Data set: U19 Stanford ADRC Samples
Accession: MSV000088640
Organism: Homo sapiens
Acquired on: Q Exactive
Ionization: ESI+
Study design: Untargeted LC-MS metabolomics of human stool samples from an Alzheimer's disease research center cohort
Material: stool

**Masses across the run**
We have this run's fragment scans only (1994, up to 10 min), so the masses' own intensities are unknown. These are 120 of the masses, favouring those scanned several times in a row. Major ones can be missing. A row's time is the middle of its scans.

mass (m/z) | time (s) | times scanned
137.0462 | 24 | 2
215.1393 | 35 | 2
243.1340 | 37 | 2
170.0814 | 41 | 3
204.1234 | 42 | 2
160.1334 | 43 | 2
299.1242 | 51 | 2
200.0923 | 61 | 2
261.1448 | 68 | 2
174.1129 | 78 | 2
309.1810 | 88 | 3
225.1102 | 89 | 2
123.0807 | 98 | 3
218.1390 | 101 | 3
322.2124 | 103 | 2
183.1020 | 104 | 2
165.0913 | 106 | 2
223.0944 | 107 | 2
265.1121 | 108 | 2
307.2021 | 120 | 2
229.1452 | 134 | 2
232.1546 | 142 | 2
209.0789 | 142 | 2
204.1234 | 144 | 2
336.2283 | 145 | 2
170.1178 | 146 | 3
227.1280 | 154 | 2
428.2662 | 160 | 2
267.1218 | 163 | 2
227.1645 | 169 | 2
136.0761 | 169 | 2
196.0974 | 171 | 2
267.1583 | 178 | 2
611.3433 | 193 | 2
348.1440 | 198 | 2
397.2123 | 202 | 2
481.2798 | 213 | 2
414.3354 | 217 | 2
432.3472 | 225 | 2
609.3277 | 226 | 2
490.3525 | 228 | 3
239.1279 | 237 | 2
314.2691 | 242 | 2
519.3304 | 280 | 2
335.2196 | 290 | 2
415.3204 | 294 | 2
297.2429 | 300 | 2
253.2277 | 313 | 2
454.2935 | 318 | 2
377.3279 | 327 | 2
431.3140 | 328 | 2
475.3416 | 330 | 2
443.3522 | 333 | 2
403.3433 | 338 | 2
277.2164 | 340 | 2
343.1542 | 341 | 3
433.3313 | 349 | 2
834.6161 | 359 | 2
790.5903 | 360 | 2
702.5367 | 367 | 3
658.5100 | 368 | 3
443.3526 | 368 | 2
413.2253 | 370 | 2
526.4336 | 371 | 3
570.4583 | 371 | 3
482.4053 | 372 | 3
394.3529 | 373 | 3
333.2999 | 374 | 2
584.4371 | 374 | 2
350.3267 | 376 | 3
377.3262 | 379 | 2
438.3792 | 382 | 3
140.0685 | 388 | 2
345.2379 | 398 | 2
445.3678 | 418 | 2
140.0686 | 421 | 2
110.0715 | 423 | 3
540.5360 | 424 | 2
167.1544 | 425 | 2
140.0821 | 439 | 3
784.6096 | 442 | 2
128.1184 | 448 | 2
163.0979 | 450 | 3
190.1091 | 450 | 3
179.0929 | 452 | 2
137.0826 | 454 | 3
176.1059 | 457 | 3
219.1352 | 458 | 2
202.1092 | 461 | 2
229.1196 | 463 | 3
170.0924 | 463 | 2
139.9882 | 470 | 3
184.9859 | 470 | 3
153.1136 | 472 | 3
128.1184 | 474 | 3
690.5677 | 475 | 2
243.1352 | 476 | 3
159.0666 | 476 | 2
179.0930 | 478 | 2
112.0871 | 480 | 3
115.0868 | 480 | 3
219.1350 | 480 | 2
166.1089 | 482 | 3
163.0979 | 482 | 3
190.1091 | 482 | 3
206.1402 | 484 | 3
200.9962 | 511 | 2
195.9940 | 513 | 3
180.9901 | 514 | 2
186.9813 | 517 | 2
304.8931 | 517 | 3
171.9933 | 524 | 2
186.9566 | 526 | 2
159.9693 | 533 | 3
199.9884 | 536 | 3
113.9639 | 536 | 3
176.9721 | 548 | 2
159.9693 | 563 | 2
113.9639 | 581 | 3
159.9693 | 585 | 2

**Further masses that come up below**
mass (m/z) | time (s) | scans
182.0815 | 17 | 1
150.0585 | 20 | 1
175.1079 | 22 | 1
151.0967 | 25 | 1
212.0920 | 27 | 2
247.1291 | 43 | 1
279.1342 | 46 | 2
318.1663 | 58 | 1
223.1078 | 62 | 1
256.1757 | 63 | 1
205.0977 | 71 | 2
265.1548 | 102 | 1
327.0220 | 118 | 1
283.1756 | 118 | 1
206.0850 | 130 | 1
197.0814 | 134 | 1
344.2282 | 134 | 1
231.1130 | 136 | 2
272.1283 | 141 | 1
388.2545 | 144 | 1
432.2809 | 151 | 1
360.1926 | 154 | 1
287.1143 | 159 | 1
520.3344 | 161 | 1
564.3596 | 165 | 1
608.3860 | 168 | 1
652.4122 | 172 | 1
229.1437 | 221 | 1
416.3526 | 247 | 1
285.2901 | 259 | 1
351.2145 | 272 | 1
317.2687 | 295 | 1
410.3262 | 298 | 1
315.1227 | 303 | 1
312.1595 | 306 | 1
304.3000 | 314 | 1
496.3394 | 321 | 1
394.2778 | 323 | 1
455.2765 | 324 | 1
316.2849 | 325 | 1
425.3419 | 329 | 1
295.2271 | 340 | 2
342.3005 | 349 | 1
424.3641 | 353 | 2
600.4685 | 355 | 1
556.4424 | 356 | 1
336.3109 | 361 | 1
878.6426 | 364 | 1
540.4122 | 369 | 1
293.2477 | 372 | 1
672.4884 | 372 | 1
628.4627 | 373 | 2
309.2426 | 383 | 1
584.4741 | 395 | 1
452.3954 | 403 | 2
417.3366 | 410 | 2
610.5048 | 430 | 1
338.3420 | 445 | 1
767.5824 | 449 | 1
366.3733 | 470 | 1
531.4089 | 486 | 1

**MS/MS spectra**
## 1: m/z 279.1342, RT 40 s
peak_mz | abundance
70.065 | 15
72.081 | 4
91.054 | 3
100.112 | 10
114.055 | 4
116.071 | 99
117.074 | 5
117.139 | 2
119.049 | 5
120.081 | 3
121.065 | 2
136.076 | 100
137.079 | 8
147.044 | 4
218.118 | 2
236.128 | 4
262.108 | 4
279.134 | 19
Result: Level 2: tyrosyl-proline | C14H18N2O4 | [M+H]+ | NC(Cc1ccc(O)cc1)C(=O)N1CCCC1C(=O)O.
Peak formulas, by exact mass:
70.065 = C4H8N+ pyrrolinium (proline/pyrrolidine immonium)
72.081 = C4H10N+
91.054 = C7H7+ benzyl/tropylium
114.055 = C5H8NO2+ (*N1CCCC1C(=O)O)
116.071 = C5H10NO2+ (*N1CCCC1C(=O)O)
119.049 = C8H7O+
120.081 = C8H10N+ phenylalanine immonium
121.065 = C8H9O+
136.076 = C8H10NO+ tyrosine immonium
147.044 = C9H7O2+
262.108 = C14H16NO4+ (NH3 lost)
279.134 = C14H19N2O4+ (precursor)

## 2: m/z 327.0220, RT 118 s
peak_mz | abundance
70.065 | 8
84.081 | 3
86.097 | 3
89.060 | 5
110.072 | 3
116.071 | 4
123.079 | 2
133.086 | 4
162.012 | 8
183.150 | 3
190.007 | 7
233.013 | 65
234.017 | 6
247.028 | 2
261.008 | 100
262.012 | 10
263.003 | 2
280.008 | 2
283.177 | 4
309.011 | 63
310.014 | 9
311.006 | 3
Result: Tentatively Hirudonucleodisulfide b, CSc1c(C(O)CO)sc2nc3[nH]c(=O)[nH]c(=O)c3nc12 (C11H10N4O4S2, [M+H]+). Confidence 0.68. Class: Pteridines and derivatives.
Peak formulas, by exact mass:
162.012 = C7H4N3S+
233.013 = C9H5N4O2S+ (C2H6O2S lost)
309.011 = C11H9N4O3S2+ (H2O lost)
Chance of each structure for C11H10N4O4S2 [M+H]+:
Hirudonucleodisulfide b, CSc1c(C(O)CO)sc2nc3[nH]c(=O)[nH]c(=O)c3nc12 0.68
something else 0.32

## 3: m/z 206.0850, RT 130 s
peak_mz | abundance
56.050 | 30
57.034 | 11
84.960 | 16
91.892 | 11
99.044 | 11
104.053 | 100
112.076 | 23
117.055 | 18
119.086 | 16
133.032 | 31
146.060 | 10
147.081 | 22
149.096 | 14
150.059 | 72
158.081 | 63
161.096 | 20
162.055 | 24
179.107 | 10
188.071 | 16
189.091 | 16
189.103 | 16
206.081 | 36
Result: Tentatively N-propanoyl-methionine, CCC(=O)NC(CCSC)C(=O)O (C8H15NO3S, [M+H]+). Confidence 0.70. Class: Carboxylic acids and derivatives.
Peak formulas, by exact mass:
56.050 = C3H6N+
57.034 = C3H5O+
99.044 = C5H7O2+
104.053 = C4H10NS+
112.076 = C6H10NO+ (C2H6O2S lost)
117.055 = C5H9O3+ (C3H7NS lost)
133.032 = C5H9O2S+ (C3H7NO lost)
150.059 = C5H12NO2S+ (C3H4O lost)
158.081 = C7H12NO3+ (CH4S lost)
Chance of each structure for C8H15NO3S [M+H]+:
N-propanoyl-methionine, CCC(=O)NC(CCSC)C(=O)O 0.70
something else 0.30

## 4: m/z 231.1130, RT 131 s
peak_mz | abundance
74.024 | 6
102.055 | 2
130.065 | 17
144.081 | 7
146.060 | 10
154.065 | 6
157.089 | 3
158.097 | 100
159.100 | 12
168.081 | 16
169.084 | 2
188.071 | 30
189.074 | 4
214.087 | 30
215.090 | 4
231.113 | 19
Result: Neutral formula C13H14N2O2 ([M+H]+); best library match Tetrahydroharman-3-carboxylic acid, SMILES CC1NC(C(=O)O)Cc2c1[nH]c1ccccc21.
Peak formulas, by exact mass:
74.024 = C2H4NO2+
102.055 = C4H8NO2+
130.065 = C9H8N+ indolylmethyl (quinolinium)
144.081 = C10H10N+ (C3H5NO2 lost)
146.060 = C9H8NO+ (C4H7NO lost)
154.065 = C11H8N+ (C2H7NO2 lost)
158.097 = C11H12N+ (C2H3NO2 lost)
168.081 = C12H10N+ (CH5NO2 lost)
188.071 = C11H10NO2+ (C2H5N lost)
214.087 = C13H12NO2+ (NH3 lost)
231.113 = C13H15N2O2+ (precursor)

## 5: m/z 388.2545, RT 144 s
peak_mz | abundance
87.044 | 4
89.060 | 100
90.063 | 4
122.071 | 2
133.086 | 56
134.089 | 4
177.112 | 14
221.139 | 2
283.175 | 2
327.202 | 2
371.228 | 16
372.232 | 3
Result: [M+NH4]+ of C16H34O9, probably Octaethylene glycol, OCCOCCOCCOCCOCCOCCOCCOCCO. Confidence 0.89. Class: Organooxygen compounds.
Peak formulas, by exact mass:
89.060 = C4H9O2+ (*CCOCCO)
133.086 = C6H13O3+ (*CCOCCOCCO)
177.112 = C8H17O4+ (*CCOCCOCCOCCO)
371.228 = C16H35O9+ (NH3 lost)
Chance of each structure for C16H34O9 [M+NH4]+:
Octaethylene glycol, OCCOCCOCCOCCOCCOCCOCCOCCO 0.89
something else 0.11

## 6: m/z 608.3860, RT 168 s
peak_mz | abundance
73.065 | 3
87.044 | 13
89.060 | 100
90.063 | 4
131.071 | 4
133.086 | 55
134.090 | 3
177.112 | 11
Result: Level 3: C26H54O14 | [M+NH4]+ | HO-PEG13-OH or isomer | C(COCCOCCOCCOCCO)OCCOCCOCCOCCOCCOCCOCCOCCO.
Peak formulas, by exact mass:
73.065 = C4H9O+
87.044 = C4H7O2+
89.060 = C4H9O2+
133.086 = C6H13O3+
177.112 = C8H17O4+

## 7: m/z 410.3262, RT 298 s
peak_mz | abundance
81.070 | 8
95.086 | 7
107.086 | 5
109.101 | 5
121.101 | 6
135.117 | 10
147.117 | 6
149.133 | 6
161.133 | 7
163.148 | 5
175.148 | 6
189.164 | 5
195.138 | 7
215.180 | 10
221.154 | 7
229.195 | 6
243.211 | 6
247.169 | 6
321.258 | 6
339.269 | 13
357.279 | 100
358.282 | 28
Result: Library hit: Deoxycholic acid; C24H40O4; [M+NH4]+; CC(CCC(=O)O)C1CCC2C3CCC4CC(O)CCC4(C)C3CC(O)C12C. Could also be ChenoDeoxyCholic acid (CC(CCC(=O)O)C1CCC2C3C(O)CC4CC(O)CCC4(C)C3CCC12C). Compound class: Steroids and steroid derivatives.
Peak formulas, by exact mass:
81.070 = C6H9+
95.086 = C7H11+
107.086 = C8H11+
109.101 = C8H13+
121.101 = C9H13+
135.117 = C10H15+
147.117 = C11H15+
149.133 = C11H17+
161.133 = C12H17+
163.148 = C12H19+
175.148 = C13H19+
189.164 = C14H21+
195.138 = C12H19O2+
215.180 = C16H23+
221.154 = C14H21O2+
321.258 = C24H33+
339.269 = C24H35O+
357.279 = C24H37O2+ (2 H2O + NH3 lost)

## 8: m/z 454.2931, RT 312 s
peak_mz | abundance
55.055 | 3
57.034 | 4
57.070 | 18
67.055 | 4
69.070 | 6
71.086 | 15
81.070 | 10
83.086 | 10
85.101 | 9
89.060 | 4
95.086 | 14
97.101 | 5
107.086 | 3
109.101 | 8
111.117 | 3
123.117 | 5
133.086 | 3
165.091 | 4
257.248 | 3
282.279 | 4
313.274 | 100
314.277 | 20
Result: lysophosphatidylethanolamine; LPE 16:0; C21H44NO7P; [M+H]+.
Peak formulas, by exact mass:
57.070 = C4H9+
67.055 = C5H7+
69.070 = C5H9+
71.086 = C5H11+
81.070 = C6H9+
83.086 = C6H11+
85.101 = C6H13+
95.086 = C7H11+
97.101 = C7H13+
109.101 = C8H13+
123.117 = C9H15+
165.091 = C10H13O2+
282.279 = C18H36NO+
313.274 = C19H37O3+

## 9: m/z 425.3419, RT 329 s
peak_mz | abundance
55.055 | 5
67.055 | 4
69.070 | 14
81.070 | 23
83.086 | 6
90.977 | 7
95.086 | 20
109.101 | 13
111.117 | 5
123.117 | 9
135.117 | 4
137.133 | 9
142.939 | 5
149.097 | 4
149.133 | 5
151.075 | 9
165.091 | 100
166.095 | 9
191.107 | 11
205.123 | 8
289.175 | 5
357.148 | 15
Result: Tentatively alpha-Tocotrienol, CC(C)=CCCC(C)=CCCC(C)=CCCC1(C)CCc2c(C)c(O)c(C)c(C)c2O1 or a related isomer (C29H44O2, [M+H]+). Confidence 0.52. Class: Prenol lipids.
Peak formulas, by exact mass:
55.055 = C4H7+
67.055 = C5H7+
69.070 = C5H9+
81.070 = C6H9+
83.086 = C6H11+
95.086 = C7H11+
109.101 = C8H13+
111.117 = C8H15+
123.117 = C9H15+
135.117 = C10H15+
137.133 = C10H17+
149.097 = C10H13O+
149.133 = C11H17+
151.075 = C9H11O2+
165.091 = C10H13O2+
191.107 = C12H15O2+
205.123 = C13H17O2+
Chance of each structure for C29H44O2 [M+H]+:
alpha-Tocotrienol, CC(C)=CCCC(C)=CCCC(C)=CCCC1(C)CCc2c(C)c(O)c(C)c(C)c2O1 0.48
C=C(CCC=C(C)CCC=C(C)CCC=C(C)C)CCc1c(C)c(O)c(C)c(C)c1O 0.11
C=CC(=C(C)CCC=C(C)CCCC(C)C)C1(C)CCc2c(C)c(O)c(C)c(C)c2O1 0.05
something else 0.36

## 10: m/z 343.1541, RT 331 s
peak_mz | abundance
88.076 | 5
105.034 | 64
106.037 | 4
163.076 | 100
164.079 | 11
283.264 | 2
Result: Tentatively Di(propylene glycol) dibenzoate, CC(COCC(C)OC(=O)c1ccccc1)OC(=O)c1ccccc1 (C20H22O5, [M+H]+). Confidence 0.61. Class: Benzene and substituted derivatives.
Peak formulas, by exact mass:
105.034 = C7H5O+
163.076 = C10H11O2+
Chance of each structure for C20H22O5 [M+H]+:
Di(propylene glycol) dibenzoate, CC(COCC(C)OC(=O)c1ccccc1)OC(=O)c1ccccc1 0.61
2-(2-benzoyloxypropoxy)propyl benzoate, CC(COC(=O)c1ccccc1)OCC(C)OC(=O)c1ccccc1 0.11
3-(3-benzoyloxypropoxy)propyl benzoate, O=C(OCCCOCCCOC(=O)c1ccccc1)c1ccccc1 0.10
2-(1-benzoyloxypropan-2-yloxy)propyl benzoate, CC(COC(=O)c1ccccc1)OC(C)COC(=O)c1ccccc1 0.09
something else 0.09

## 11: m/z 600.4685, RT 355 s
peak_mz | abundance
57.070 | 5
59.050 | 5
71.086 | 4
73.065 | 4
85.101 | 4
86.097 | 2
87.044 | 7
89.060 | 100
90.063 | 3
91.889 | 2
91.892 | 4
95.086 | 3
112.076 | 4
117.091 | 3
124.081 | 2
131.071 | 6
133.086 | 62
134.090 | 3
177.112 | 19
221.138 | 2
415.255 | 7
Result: [M+NH4]+ of C30H62O10; probably Polidocanol, CCCCCCCCCCCCOCCOCCOCCOCCOCCOCCOCCOCCOCCO or a near isomer. Confidence 0.84.
Peak formulas, by exact mass:
57.070 = C4H9+
59.050 = C3H7O+
71.086 = C5H11+
87.044 = C4H7O2+
89.060 = C4H9O2+
131.071 = C6H11O3+
133.086 = C6H13O3+
177.112 = C8H17O4+
415.255 = C18H39O10+

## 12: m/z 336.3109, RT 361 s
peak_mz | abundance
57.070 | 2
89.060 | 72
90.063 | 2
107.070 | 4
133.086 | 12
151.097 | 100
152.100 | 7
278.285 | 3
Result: [M+NH4]+ of C18H38O4; probably Triethylene Glycol Monododecyl Ether, CCCCCCCCCCCCOCCOCCOCCO or a near isomer. Confidence 0.78. Class: Organooxygen compounds.
Peak formulas, by exact mass:
107.070 = C4H11O3+
151.097 = C6H15O4+

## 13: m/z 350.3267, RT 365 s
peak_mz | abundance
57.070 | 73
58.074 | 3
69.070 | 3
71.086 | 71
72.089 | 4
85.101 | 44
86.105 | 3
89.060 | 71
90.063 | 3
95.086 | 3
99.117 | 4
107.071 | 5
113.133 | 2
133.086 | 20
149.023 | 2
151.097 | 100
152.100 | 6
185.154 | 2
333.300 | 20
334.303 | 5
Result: Tentatively 2-[2-(2-tridecoxyethoxy)ethoxy]ethanol, CCCCCCCCCCCCCOCCOCCOCCO or a related isomer (C19H40O4, [M+NH4]+). Confidence 0.59. Class: Organooxygen compounds.
Peak formulas, by exact mass:
57.070 = C4H9+
71.086 = C5H11+
85.101 = C6H13+
107.071 = C4H11O3+
151.097 = C6H15O4+
333.300 = C19H41O4+ (NH3 lost)

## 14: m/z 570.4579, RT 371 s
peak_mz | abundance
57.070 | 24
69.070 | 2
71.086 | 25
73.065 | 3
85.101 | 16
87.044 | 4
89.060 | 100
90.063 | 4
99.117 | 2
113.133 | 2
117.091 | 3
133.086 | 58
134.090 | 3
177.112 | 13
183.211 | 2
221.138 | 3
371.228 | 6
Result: Tentatively CCCCCCCCCCCCCOCCOCCOCCOCCOCCOCCOCCOCCO or a related isomer (C29H60O9, [M+NH4]+). Confidence 0.52. Class: Organooxygen compounds.
Peak formulas, by exact mass:
57.070 = C4H9+
71.086 = C5H11+
85.101 = C6H13+
87.044 = C4H7O2+
89.060 = C4H9O2+
133.086 = C6H13O3+
177.112 = C8H17O4+
371.228 = C16H35O9+
Chance of each structure for C29H60O9 [M+NH4]+:
CCCCCCCCCCCCCOCCOCCOCCOCCOCCOCCOCCOCCO 0.41
CC(C)CCCCCCCCCCOCCOCCOCCOCCOCCOCCOCCOCCO 0.10
something else 0.49

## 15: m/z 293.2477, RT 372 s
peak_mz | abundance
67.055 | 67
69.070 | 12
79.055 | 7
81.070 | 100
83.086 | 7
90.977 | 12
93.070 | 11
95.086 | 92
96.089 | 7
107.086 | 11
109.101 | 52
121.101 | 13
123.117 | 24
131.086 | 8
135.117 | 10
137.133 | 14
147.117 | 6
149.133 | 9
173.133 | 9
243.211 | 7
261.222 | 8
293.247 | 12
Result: Tentatively the lipid FA 18:3 methyl ester (C19H32O2, [M+H]+). Confidence 0.59.
Peak formulas, by exact mass:
67.055 = C5H7+
69.070 = C5H9+
79.055 = C6H7+
81.070 = C6H9+
83.086 = C6H11+
93.070 = C7H9+
95.086 = C7H11+
107.086 = C8H11+
109.101 = C8H13+
121.101 = C9H13+
123.117 = C9H15+
131.086 = C10H11+
135.117 = C10H15+
137.133 = C10H17+
147.117 = C11H15+
149.133 = C11H17+
243.211 = C18H27+
261.222 = C18H29O+ (CH4O lost)
293.247 = C19H33O2+ (precursor)

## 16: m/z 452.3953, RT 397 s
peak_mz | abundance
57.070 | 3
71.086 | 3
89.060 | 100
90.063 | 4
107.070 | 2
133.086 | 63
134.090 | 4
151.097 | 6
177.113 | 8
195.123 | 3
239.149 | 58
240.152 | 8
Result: [M+NH4]+ of C24H50O6; probably CCCCCCCCCCCCCCOCCOCCOCCOCCOCCO or a near isomer. Confidence 0.75. Class: Organooxygen compounds.
Peak formulas, by exact mass:
151.097 = C6H15O4+
239.149 = C10H23O6+

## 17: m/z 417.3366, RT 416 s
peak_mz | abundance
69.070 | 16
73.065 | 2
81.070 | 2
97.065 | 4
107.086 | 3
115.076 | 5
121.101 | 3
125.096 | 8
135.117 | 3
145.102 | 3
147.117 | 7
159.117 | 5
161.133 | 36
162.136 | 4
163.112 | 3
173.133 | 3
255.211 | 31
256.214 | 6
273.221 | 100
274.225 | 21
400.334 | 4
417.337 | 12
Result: Putatively Tigogenin (C27H44O3, [M+H]+): CC1CCC2(OC1)OC1CC3C4CCC5CC(O)CCC5(C)C4CCC3(C)C1C2C Isomers are not excluded. Class: Lipids and lipid-like molecules > Prenol lipids.
Peak formulas, by exact mass:
69.070 = C5H9+
81.070 = C6H9+
97.065 = C6H9O+
115.076 = C6H11O2+
121.101 = C9H13+
125.096 = C8H13O+
135.117 = C10H15+
145.102 = C11H13+
147.117 = C11H15+
159.117 = C12H15+
161.133 = C12H17+
173.133 = C13H17+
255.211 = C19H27+
273.221 = C19H29O+
417.337 = C27H45O3+ (precursor)

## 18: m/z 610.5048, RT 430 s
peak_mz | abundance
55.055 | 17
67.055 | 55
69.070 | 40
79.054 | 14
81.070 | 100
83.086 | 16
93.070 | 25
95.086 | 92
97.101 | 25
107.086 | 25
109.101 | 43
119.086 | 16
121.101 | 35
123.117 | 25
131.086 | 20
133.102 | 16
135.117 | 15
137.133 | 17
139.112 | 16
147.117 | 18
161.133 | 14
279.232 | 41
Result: Tentatively the lipid FA 36:4;O4 (C36H64O6, [M+NH4]+). Confidence 0.51.
Peak formulas, by exact mass:
55.055 = C4H7+
67.055 = C5H7+
69.070 = C5H9+
79.054 = C6H7+
81.070 = C6H9+
83.086 = C6H11+
93.070 = C7H9+
95.086 = C7H11+
97.101 = C7H13+
107.086 = C8H11+
109.101 = C8H13+
119.086 = C9H11+
121.101 = C9H13+
123.117 = C9H15+
131.086 = C10H11+
133.102 = C10H13+
135.117 = C10H15+
137.133 = C10H17+
139.112 = C9H15O+
147.117 = C11H15+
161.133 = C12H17+
279.232 = C18H31O2+

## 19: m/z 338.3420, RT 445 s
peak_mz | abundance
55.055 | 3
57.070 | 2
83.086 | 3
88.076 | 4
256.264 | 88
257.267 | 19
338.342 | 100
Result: [M+H]+ of C22H43NO; probably N-cyclohexylhexadecanamide, CCCCCCCCCCCCCCCC(=O)NC1CCCCC1 or a near isomer. Confidence 0.74. Class: Fatty Acyls.
Peak formulas, by exact mass:
88.076 = C4H10NO+
256.264 = C16H34NO+ (C6H10 lost)
338.342 = C22H44NO+ (precursor)

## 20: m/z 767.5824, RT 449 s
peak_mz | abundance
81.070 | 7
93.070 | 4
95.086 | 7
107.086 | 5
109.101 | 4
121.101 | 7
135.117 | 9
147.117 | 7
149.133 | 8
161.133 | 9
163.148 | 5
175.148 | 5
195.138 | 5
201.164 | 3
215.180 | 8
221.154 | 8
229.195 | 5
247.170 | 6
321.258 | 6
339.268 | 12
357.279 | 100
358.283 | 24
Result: Tentatively CC(CCC(=O)OC1CCC2(C)C(CCC3C2CC(O)C2(C)C(C(C)CCC(=O)O)CCC32)C1)C1CCC2C3CCC4CC(O)CCC4(C)C3CC(O)C12C or a related isomer (C48H78O7, [M+H]+). Confidence 0.51. Class: Steroids and steroid derivatives.
Peak formulas, by exact mass:
81.070 = C6H9+
95.086 = C7H11+
107.086 = C8H11+
109.101 = C8H13+
121.101 = C9H13+
135.117 = C10H15+
147.117 = C11H15+
149.133 = C11H17+
161.133 = C12H17+
163.148 = C12H19+
175.148 = C13H19+
195.138 = C12H19O2+
215.180 = C16H23+
221.154 = C14H21O2+
229.195 = C17H25+
247.170 = C16H23O2+
321.258 = C24H33+
339.268 = C24H35O+
357.279 = C24H37O2+

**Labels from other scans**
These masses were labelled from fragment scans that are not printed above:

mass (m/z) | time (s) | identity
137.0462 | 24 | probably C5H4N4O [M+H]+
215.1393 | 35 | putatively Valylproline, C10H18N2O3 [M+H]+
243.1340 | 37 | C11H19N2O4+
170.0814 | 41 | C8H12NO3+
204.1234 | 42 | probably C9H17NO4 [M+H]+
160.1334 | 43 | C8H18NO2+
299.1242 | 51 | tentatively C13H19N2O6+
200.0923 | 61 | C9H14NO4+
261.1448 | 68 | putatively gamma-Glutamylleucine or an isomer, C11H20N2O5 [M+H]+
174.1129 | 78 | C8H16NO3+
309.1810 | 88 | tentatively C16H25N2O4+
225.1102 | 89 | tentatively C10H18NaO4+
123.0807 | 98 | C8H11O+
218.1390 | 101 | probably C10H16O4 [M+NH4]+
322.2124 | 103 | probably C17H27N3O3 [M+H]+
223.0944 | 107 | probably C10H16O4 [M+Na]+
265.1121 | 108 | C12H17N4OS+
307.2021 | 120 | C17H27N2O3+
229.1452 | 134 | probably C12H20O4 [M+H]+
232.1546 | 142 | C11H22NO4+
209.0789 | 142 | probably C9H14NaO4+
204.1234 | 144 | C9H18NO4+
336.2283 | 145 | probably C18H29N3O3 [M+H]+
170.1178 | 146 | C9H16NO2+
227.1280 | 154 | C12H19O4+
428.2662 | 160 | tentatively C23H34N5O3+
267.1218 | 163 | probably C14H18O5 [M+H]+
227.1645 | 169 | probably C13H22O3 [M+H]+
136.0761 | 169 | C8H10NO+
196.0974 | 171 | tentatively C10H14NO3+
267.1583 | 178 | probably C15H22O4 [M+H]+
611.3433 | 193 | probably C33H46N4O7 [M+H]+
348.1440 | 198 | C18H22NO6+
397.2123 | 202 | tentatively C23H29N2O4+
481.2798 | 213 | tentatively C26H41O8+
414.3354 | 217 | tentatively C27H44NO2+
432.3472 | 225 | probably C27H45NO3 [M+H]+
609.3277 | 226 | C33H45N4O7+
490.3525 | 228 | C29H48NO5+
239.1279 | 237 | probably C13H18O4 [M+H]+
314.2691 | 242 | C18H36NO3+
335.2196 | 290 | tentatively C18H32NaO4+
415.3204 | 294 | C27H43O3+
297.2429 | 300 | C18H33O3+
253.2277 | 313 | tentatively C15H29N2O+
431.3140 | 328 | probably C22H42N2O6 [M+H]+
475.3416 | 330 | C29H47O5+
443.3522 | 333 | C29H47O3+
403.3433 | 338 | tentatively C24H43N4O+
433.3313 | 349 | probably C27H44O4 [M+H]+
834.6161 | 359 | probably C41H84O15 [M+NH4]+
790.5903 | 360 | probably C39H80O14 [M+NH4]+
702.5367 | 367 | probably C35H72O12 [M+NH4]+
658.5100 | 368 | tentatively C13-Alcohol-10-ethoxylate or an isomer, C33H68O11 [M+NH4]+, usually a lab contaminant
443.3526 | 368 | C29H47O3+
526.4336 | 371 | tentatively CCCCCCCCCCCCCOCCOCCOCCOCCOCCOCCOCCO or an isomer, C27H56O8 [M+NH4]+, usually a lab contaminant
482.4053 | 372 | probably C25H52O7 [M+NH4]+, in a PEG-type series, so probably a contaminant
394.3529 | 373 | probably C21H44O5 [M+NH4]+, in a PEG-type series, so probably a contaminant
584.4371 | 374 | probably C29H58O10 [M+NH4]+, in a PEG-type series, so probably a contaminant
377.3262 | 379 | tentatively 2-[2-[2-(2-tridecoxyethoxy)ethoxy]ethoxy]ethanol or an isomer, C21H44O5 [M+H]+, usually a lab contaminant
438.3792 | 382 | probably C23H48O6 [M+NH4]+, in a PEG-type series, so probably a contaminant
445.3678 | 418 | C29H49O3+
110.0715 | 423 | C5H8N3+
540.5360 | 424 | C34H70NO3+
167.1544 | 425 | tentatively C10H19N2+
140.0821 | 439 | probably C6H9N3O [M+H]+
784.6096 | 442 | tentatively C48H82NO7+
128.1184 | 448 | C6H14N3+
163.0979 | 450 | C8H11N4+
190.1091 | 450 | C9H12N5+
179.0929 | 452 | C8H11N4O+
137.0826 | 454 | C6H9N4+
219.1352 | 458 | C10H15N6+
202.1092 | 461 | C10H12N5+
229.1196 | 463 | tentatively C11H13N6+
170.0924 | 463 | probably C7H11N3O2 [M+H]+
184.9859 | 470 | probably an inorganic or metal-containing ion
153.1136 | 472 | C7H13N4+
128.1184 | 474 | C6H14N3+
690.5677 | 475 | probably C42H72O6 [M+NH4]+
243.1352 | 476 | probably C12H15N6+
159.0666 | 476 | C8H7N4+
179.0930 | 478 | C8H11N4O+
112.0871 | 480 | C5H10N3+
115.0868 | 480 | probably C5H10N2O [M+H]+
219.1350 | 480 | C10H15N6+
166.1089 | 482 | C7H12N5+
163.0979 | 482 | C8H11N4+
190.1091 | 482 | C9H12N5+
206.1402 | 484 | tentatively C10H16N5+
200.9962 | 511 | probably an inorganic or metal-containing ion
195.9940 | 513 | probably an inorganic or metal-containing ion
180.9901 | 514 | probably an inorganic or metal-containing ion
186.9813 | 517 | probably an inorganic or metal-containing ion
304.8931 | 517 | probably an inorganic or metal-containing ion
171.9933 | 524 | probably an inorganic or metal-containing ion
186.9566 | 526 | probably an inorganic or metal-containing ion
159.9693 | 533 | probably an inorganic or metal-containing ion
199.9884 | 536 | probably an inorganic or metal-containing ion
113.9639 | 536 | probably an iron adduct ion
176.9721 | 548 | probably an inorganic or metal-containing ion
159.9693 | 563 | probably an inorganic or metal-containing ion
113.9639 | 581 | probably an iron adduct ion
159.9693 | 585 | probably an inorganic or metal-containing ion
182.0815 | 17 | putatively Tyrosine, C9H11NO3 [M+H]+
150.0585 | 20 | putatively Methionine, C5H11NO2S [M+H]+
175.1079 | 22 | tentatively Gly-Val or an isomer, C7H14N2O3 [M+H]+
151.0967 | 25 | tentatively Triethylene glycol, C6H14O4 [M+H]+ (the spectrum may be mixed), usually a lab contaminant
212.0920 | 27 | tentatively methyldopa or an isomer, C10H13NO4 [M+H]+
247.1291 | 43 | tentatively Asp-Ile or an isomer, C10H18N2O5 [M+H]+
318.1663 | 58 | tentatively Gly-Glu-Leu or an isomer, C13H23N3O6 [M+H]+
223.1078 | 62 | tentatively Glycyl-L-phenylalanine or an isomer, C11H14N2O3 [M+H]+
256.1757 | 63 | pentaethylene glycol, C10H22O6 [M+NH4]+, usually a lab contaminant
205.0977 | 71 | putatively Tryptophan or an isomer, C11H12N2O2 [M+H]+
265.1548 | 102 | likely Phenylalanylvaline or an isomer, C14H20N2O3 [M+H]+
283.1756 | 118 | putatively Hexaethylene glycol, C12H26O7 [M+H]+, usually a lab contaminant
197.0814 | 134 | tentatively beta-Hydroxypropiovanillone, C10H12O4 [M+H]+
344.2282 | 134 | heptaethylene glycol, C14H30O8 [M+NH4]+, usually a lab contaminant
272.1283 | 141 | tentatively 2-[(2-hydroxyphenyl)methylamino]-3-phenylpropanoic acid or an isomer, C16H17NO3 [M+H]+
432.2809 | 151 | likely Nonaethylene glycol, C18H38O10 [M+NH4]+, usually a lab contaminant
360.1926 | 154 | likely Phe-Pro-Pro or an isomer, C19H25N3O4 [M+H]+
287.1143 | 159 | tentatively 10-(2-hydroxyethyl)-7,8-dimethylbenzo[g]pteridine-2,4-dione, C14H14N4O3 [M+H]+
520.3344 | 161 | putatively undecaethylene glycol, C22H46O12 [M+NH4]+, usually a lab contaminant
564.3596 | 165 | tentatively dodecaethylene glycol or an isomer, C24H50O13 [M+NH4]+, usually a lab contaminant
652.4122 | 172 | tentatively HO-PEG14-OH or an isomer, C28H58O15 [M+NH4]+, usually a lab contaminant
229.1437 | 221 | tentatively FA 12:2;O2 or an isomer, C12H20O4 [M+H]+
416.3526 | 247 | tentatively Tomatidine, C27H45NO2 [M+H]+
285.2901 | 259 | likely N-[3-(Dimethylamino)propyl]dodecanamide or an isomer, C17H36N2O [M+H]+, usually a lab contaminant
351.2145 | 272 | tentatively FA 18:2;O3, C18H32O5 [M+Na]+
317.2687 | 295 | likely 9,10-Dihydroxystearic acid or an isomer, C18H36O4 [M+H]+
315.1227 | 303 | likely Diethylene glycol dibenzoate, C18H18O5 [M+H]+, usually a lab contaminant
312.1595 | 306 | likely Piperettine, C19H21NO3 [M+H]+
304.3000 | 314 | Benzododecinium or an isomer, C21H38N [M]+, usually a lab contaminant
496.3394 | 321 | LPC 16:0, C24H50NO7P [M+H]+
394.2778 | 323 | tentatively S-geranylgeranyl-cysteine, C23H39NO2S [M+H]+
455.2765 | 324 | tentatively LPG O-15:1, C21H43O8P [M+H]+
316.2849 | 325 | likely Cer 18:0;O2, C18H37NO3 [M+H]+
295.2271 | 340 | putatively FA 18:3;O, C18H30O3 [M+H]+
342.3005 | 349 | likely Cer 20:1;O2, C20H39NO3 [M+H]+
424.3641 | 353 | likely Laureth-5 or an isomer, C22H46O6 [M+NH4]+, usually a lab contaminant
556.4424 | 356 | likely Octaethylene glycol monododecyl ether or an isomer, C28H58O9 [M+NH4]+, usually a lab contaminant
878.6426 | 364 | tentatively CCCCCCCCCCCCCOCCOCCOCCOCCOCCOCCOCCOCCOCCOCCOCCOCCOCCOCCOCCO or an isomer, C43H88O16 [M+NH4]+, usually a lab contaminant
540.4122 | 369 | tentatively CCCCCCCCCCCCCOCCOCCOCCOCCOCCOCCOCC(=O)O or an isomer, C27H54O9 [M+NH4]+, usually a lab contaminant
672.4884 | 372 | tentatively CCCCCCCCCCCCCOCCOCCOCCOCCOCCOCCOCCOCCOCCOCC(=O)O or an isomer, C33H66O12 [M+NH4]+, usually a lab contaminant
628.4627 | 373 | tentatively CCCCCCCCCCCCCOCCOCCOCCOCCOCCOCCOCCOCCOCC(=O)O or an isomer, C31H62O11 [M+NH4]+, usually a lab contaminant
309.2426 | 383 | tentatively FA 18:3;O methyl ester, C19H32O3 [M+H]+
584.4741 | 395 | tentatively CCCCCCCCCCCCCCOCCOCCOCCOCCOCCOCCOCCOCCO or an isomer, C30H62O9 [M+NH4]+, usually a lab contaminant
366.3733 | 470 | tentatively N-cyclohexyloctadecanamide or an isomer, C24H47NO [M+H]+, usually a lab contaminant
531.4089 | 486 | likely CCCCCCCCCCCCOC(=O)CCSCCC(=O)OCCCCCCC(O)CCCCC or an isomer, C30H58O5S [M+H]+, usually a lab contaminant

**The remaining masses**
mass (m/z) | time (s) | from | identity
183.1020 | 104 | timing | probably [M+H-H2O]+ of the molecule that gives 218.1390 (C10H16O4)
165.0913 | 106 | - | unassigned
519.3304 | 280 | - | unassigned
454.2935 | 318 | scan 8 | LPE 16:0, C21H44NO7P [M+H]+
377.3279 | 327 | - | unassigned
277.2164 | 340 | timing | probably [M+H-H2O]+ of the molecule that gives 295.2271 (putatively FA 18:3;O)
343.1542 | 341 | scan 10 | tentatively Di(propylene glycol) dibenzoate, C20H22O5 [M+H]+, usually a lab contaminant
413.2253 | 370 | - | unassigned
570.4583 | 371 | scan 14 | tentatively CCCCCCCCCCCCCOCCOCCOCCOCCOCCOCCOCCOCCO or an isomer, C29H60O9 [M+NH4]+, usually a lab contaminant
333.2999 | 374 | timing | probably [M+H]+ of the molecule that gives 350.3267 (tentatively 2-[2-(2-tridecoxyethoxy)ethoxy]ethanol or an isomer), usually a lab contaminant
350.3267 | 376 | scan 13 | tentatively 2-[2-(2-tridecoxyethoxy)ethoxy]ethanol or an isomer, C19H40O4 [M+NH4]+, usually a lab contaminant
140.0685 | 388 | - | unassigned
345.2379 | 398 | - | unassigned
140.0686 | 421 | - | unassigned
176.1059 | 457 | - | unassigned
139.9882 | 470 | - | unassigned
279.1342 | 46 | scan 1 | putatively tyrosyl-proline, C14H18N2O4 [M+H]+
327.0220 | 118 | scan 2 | tentatively Hirudonucleodisulfide b, C11H10N4O4S2 [M+H]+
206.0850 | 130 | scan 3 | tentatively N-propanoyl-methionine, C8H15NO3S [M+H]+
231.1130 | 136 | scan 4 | putatively Tetrahydroharman-3-carboxylic acid, C13H14N2O2 [M+H]+
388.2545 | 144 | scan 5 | likely Octaethylene glycol, C16H34O9 [M+NH4]+, usually a lab contaminant
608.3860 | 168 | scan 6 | tentatively HO-PEG13-OH or an isomer, C26H54O14 [M+NH4]+, usually a lab contaminant
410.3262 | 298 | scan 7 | putatively Deoxycholic acid or an isomer, C24H40O4 [M+NH4]+
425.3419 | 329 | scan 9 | tentatively alpha-Tocotrienol or an isomer, C29H44O2 [M+H]+
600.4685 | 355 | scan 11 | likely Polidocanol or an isomer, C30H62O10 [M+NH4]+, usually a lab contaminant
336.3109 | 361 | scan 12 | likely Triethylene Glycol Monododecyl Ether or an isomer, C18H38O4 [M+NH4]+, usually a lab contaminant
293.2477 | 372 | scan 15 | tentatively FA 18:3 methyl ester, C19H32O2 [M+H]+
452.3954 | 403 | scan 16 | likely CCCCCCCCCCCCCCOCCOCCOCCOCCOCCO or an isomer, C24H50O6 [M+NH4]+, usually a lab contaminant
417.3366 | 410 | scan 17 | putatively Tigogenin, C27H44O3 [M+H]+
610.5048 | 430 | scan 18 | tentatively FA 36:4;O4, C36H64O6 [M+NH4]+
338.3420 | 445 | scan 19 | likely N-cyclohexylhexadecanamide or an isomer, C22H43NO [M+H]+, usually a lab contaminant
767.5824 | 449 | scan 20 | tentatively CC(CCC(=O)OC1CCC2(C)C(CCC3C2CC(O)C2(C)C(C(C)CCC(=O)O)CCC32)C1)C1CCC2C3CCC4CC(O)CCC4(C)C3CC(O)C12C or an isomer, C48H78O7 [M+H]+

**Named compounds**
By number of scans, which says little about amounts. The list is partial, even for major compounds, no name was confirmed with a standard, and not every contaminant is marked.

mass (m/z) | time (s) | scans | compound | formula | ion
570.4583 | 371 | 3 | tentatively CCCCCCCCCCCCCOCCOCCOCCOCCOCCOCCOCCOCCO or an isomer, usually a lab contaminant | C29H60O9 | [M+NH4]+
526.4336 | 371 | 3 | tentatively CCCCCCCCCCCCCOCCOCCOCCOCCOCCOCCOCCO or an isomer, usually a lab contaminant | C27H56O8 | [M+NH4]+
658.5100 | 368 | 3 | tentatively C13-Alcohol-10-ethoxylate or an isomer, usually a lab contaminant | C33H68O11 | [M+NH4]+
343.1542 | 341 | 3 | tentatively Di(propylene glycol) dibenzoate, usually a lab contaminant | C20H22O5 | [M+H]+
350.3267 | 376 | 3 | tentatively 2-[2-(2-tridecoxyethoxy)ethoxy]ethanol or an isomer, usually a lab contaminant | C19H40O4 | [M+NH4]+
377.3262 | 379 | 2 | tentatively 2-[2-[2-(2-tridecoxyethoxy)ethoxy]ethoxy]ethanol or an isomer, usually a lab contaminant | C21H44O5 | [M+H]+
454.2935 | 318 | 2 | LPE 16:0 | C21H44NO7P | [M+H]+
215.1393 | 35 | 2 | putatively Valylproline | C10H18N2O3 | [M+H]+
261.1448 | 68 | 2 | putatively gamma-Glutamylleucine or an isomer | C11H20N2O5 | [M+H]+
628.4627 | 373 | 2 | tentatively CCCCCCCCCCCCCOCCOCCOCCOCCOCCOCCOCCOCCOCC(=O)O or an isomer, usually a lab contaminant | C31H62O11 | [M+NH4]+
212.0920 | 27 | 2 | tentatively methyldopa or an isomer | C10H13NO4 | [M+H]+
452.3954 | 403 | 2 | likely CCCCCCCCCCCCCCOCCOCCOCCOCCOCCO or an isomer, usually a lab contaminant | C24H50O6 | [M+NH4]+
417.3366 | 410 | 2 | putatively Tigogenin | C27H44O3 | [M+H]+
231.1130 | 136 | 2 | putatively Tetrahydroharman-3-carboxylic acid | C13H14N2O2 | [M+H]+
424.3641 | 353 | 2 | likely Laureth-5 or an isomer, usually a lab contaminant | C22H46O6 | [M+NH4]+
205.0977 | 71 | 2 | putatively Tryptophan or an isomer | C11H12N2O2 | [M+H]+
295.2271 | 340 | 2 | putatively FA 18:3;O | C18H30O3 | [M+H]+
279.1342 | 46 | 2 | putatively tyrosyl-proline | C14H18N2O4 | [M+H]+
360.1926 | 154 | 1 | likely Phe-Pro-Pro or an isomer | C19H25N3O4 | [M+H]+
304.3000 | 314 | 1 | Benzododecinium or an isomer, usually a lab contaminant | C21H38N | [M]+
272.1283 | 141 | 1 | tentatively 2-[(2-hydroxyphenyl)methylamino]-3-phenylpropanoic acid or an isomer | C16H17NO3 | [M+H]+
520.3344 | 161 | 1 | putatively undecaethylene glycol, usually a lab contaminant | C22H46O12 | [M+NH4]+
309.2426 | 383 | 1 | tentatively FA 18:3;O methyl ester | C19H32O3 | [M+H]+
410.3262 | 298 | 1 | putatively Deoxycholic acid or an isomer | C24H40O4 | [M+NH4]+
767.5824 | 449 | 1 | tentatively CC(CCC(=O)OC1CCC2(C)C(CCC3C2CC(O)C2(C)C(C(C)CCC(=O)O)CCC32)C1)C1CCC2C3CCC4CC(O)CCC4(C)C3CC(O)C12C or an isomer | C48H78O7 | [M+H]+
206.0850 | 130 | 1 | tentatively N-propanoyl-methionine | C8H15NO3S | [M+H]+
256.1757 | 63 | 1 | pentaethylene glycol, usually a lab contaminant | C10H22O6 | [M+NH4]+
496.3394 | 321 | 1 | LPC 16:0 | C24H50NO7P | [M+H]+
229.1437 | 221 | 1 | tentatively FA 12:2;O2 or an isomer | C12H20O4 | [M+H]+
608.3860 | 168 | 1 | tentatively HO-PEG13-OH or an isomer, usually a lab contaminant | C26H54O14 | [M+NH4]+
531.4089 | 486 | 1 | likely CCCCCCCCCCCCOC(=O)CCSCCC(=O)OCCCCCCC(O)CCCCC or an isomer, usually a lab contaminant | C30H58O5S | [M+H]+
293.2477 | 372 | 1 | tentatively FA 18:3 methyl ester | C19H32O2 | [M+H]+
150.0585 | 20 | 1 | putatively Methionine | C5H11NO2S | [M+H]+
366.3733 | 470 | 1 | tentatively N-cyclohexyloctadecanamide or an isomer, usually a lab contaminant | C24H47NO | [M+H]+
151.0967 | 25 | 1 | tentatively Triethylene glycol (the spectrum may be mixed), usually a lab contaminant | C6H14O4 | [M+H]+
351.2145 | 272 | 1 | tentatively FA 18:2;O3 | C18H32O5 | [M+Na]+
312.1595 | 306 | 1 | likely Piperettine | C19H21NO3 | [M+H]+
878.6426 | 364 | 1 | tentatively CCCCCCCCCCCCCOCCOCCOCCOCCOCCOCCOCCOCCOCCOCCOCCOCCOCCOCCOCCO or an isomer, usually a lab contaminant | C43H88O16 | [M+NH4]+
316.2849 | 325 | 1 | likely Cer 18:0;O2 | C18H37NO3 | [M+H]+
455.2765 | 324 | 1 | tentatively LPG O-15:1 | C21H43O8P | [M+H]+
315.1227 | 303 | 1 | likely Diethylene glycol dibenzoate, usually a lab contaminant | C18H18O5 | [M+H]+
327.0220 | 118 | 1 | tentatively Hirudonucleodisulfide b | C11H10N4O4S2 | [M+H]+
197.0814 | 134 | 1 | tentatively beta-Hydroxypropiovanillone | C10H12O4 | [M+H]+
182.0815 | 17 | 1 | putatively Tyrosine | C9H11NO3 | [M+H]+
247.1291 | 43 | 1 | tentatively Asp-Ile or an isomer | C10H18N2O5 | [M+H]+
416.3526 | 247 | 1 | tentatively Tomatidine | C27H45NO2 | [M+H]+
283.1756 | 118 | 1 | putatively Hexaethylene glycol, usually a lab contaminant | C12H26O7 | [M+H]+
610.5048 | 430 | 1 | tentatively FA 36:4;O4 | C36H64O6 | [M+NH4]+
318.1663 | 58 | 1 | tentatively Gly-Glu-Leu or an isomer | C13H23N3O6 | [M+H]+
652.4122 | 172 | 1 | tentatively HO-PEG14-OH or an isomer, usually a lab contaminant | C28H58O15 | [M+NH4]+
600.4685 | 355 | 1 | likely Polidocanol or an isomer, usually a lab contaminant | C30H62O10 | [M+NH4]+
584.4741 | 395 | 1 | tentatively CCCCCCCCCCCCCCOCCOCCOCCOCCOCCOCCOCCOCCO or an isomer, usually a lab contaminant | C30H62O9 | [M+NH4]+
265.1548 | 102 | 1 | likely Phenylalanylvaline or an isomer | C14H20N2O3 | [M+H]+
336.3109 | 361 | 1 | likely Triethylene Glycol Monododecyl Ether or an isomer, usually a lab contaminant | C18H38O4 | [M+NH4]+
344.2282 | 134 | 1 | heptaethylene glycol, usually a lab contaminant | C14H30O8 | [M+NH4]+
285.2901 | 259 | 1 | likely N-[3-(Dimethylamino)propyl]dodecanamide or an isomer, usually a lab contaminant | C17H36N2O | [M+H]+
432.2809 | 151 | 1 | likely Nonaethylene glycol, usually a lab contaminant | C18H38O10 | [M+NH4]+
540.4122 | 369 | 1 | tentatively CCCCCCCCCCCCCOCCOCCOCCOCCOCCOCCOCC(=O)O or an isomer, usually a lab contaminant | C27H54O9 | [M+NH4]+
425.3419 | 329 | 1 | tentatively alpha-Tocotrienol or an isomer | C29H44O2 | [M+H]+
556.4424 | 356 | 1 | likely Octaethylene glycol monododecyl ether or an isomer, usually a lab contaminant | C28H58O9 | [M+NH4]+
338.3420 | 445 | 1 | likely N-cyclohexylhexadecanamide or an isomer, usually a lab contaminant | C22H43NO | [M+H]+
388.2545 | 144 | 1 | likely Octaethylene glycol, usually a lab contaminant | C16H34O9 | [M+NH4]+
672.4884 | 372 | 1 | tentatively CCCCCCCCCCCCCOCCOCCOCCOCCOCCOCCOCCOCCOCCOCC(=O)O or an isomer, usually a lab contaminant | C33H66O12 | [M+NH4]+
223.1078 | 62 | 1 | tentatively Glycyl-L-phenylalanine or an isomer | C11H14N2O3 | [M+H]+
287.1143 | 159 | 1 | tentatively 10-(2-hydroxyethyl)-7,8-dimethylbenzo[g]pteridine-2,4-dione | C14H14N4O3 | [M+H]+
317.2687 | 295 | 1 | likely 9,10-Dihydroxystearic acid or an isomer | C18H36O4 | [M+H]+
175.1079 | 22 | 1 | tentatively Gly-Val or an isomer | C7H14N2O3 | [M+H]+
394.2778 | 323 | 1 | tentatively S-geranylgeranyl-cysteine | C23H39NO2S | [M+H]+
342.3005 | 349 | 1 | likely Cer 20:1;O2 | C20H39NO3 | [M+H]+
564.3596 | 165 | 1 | tentatively dodecaethylene glycol or an isomer, usually a lab contaminant | C24H50O13 | [M+NH4]+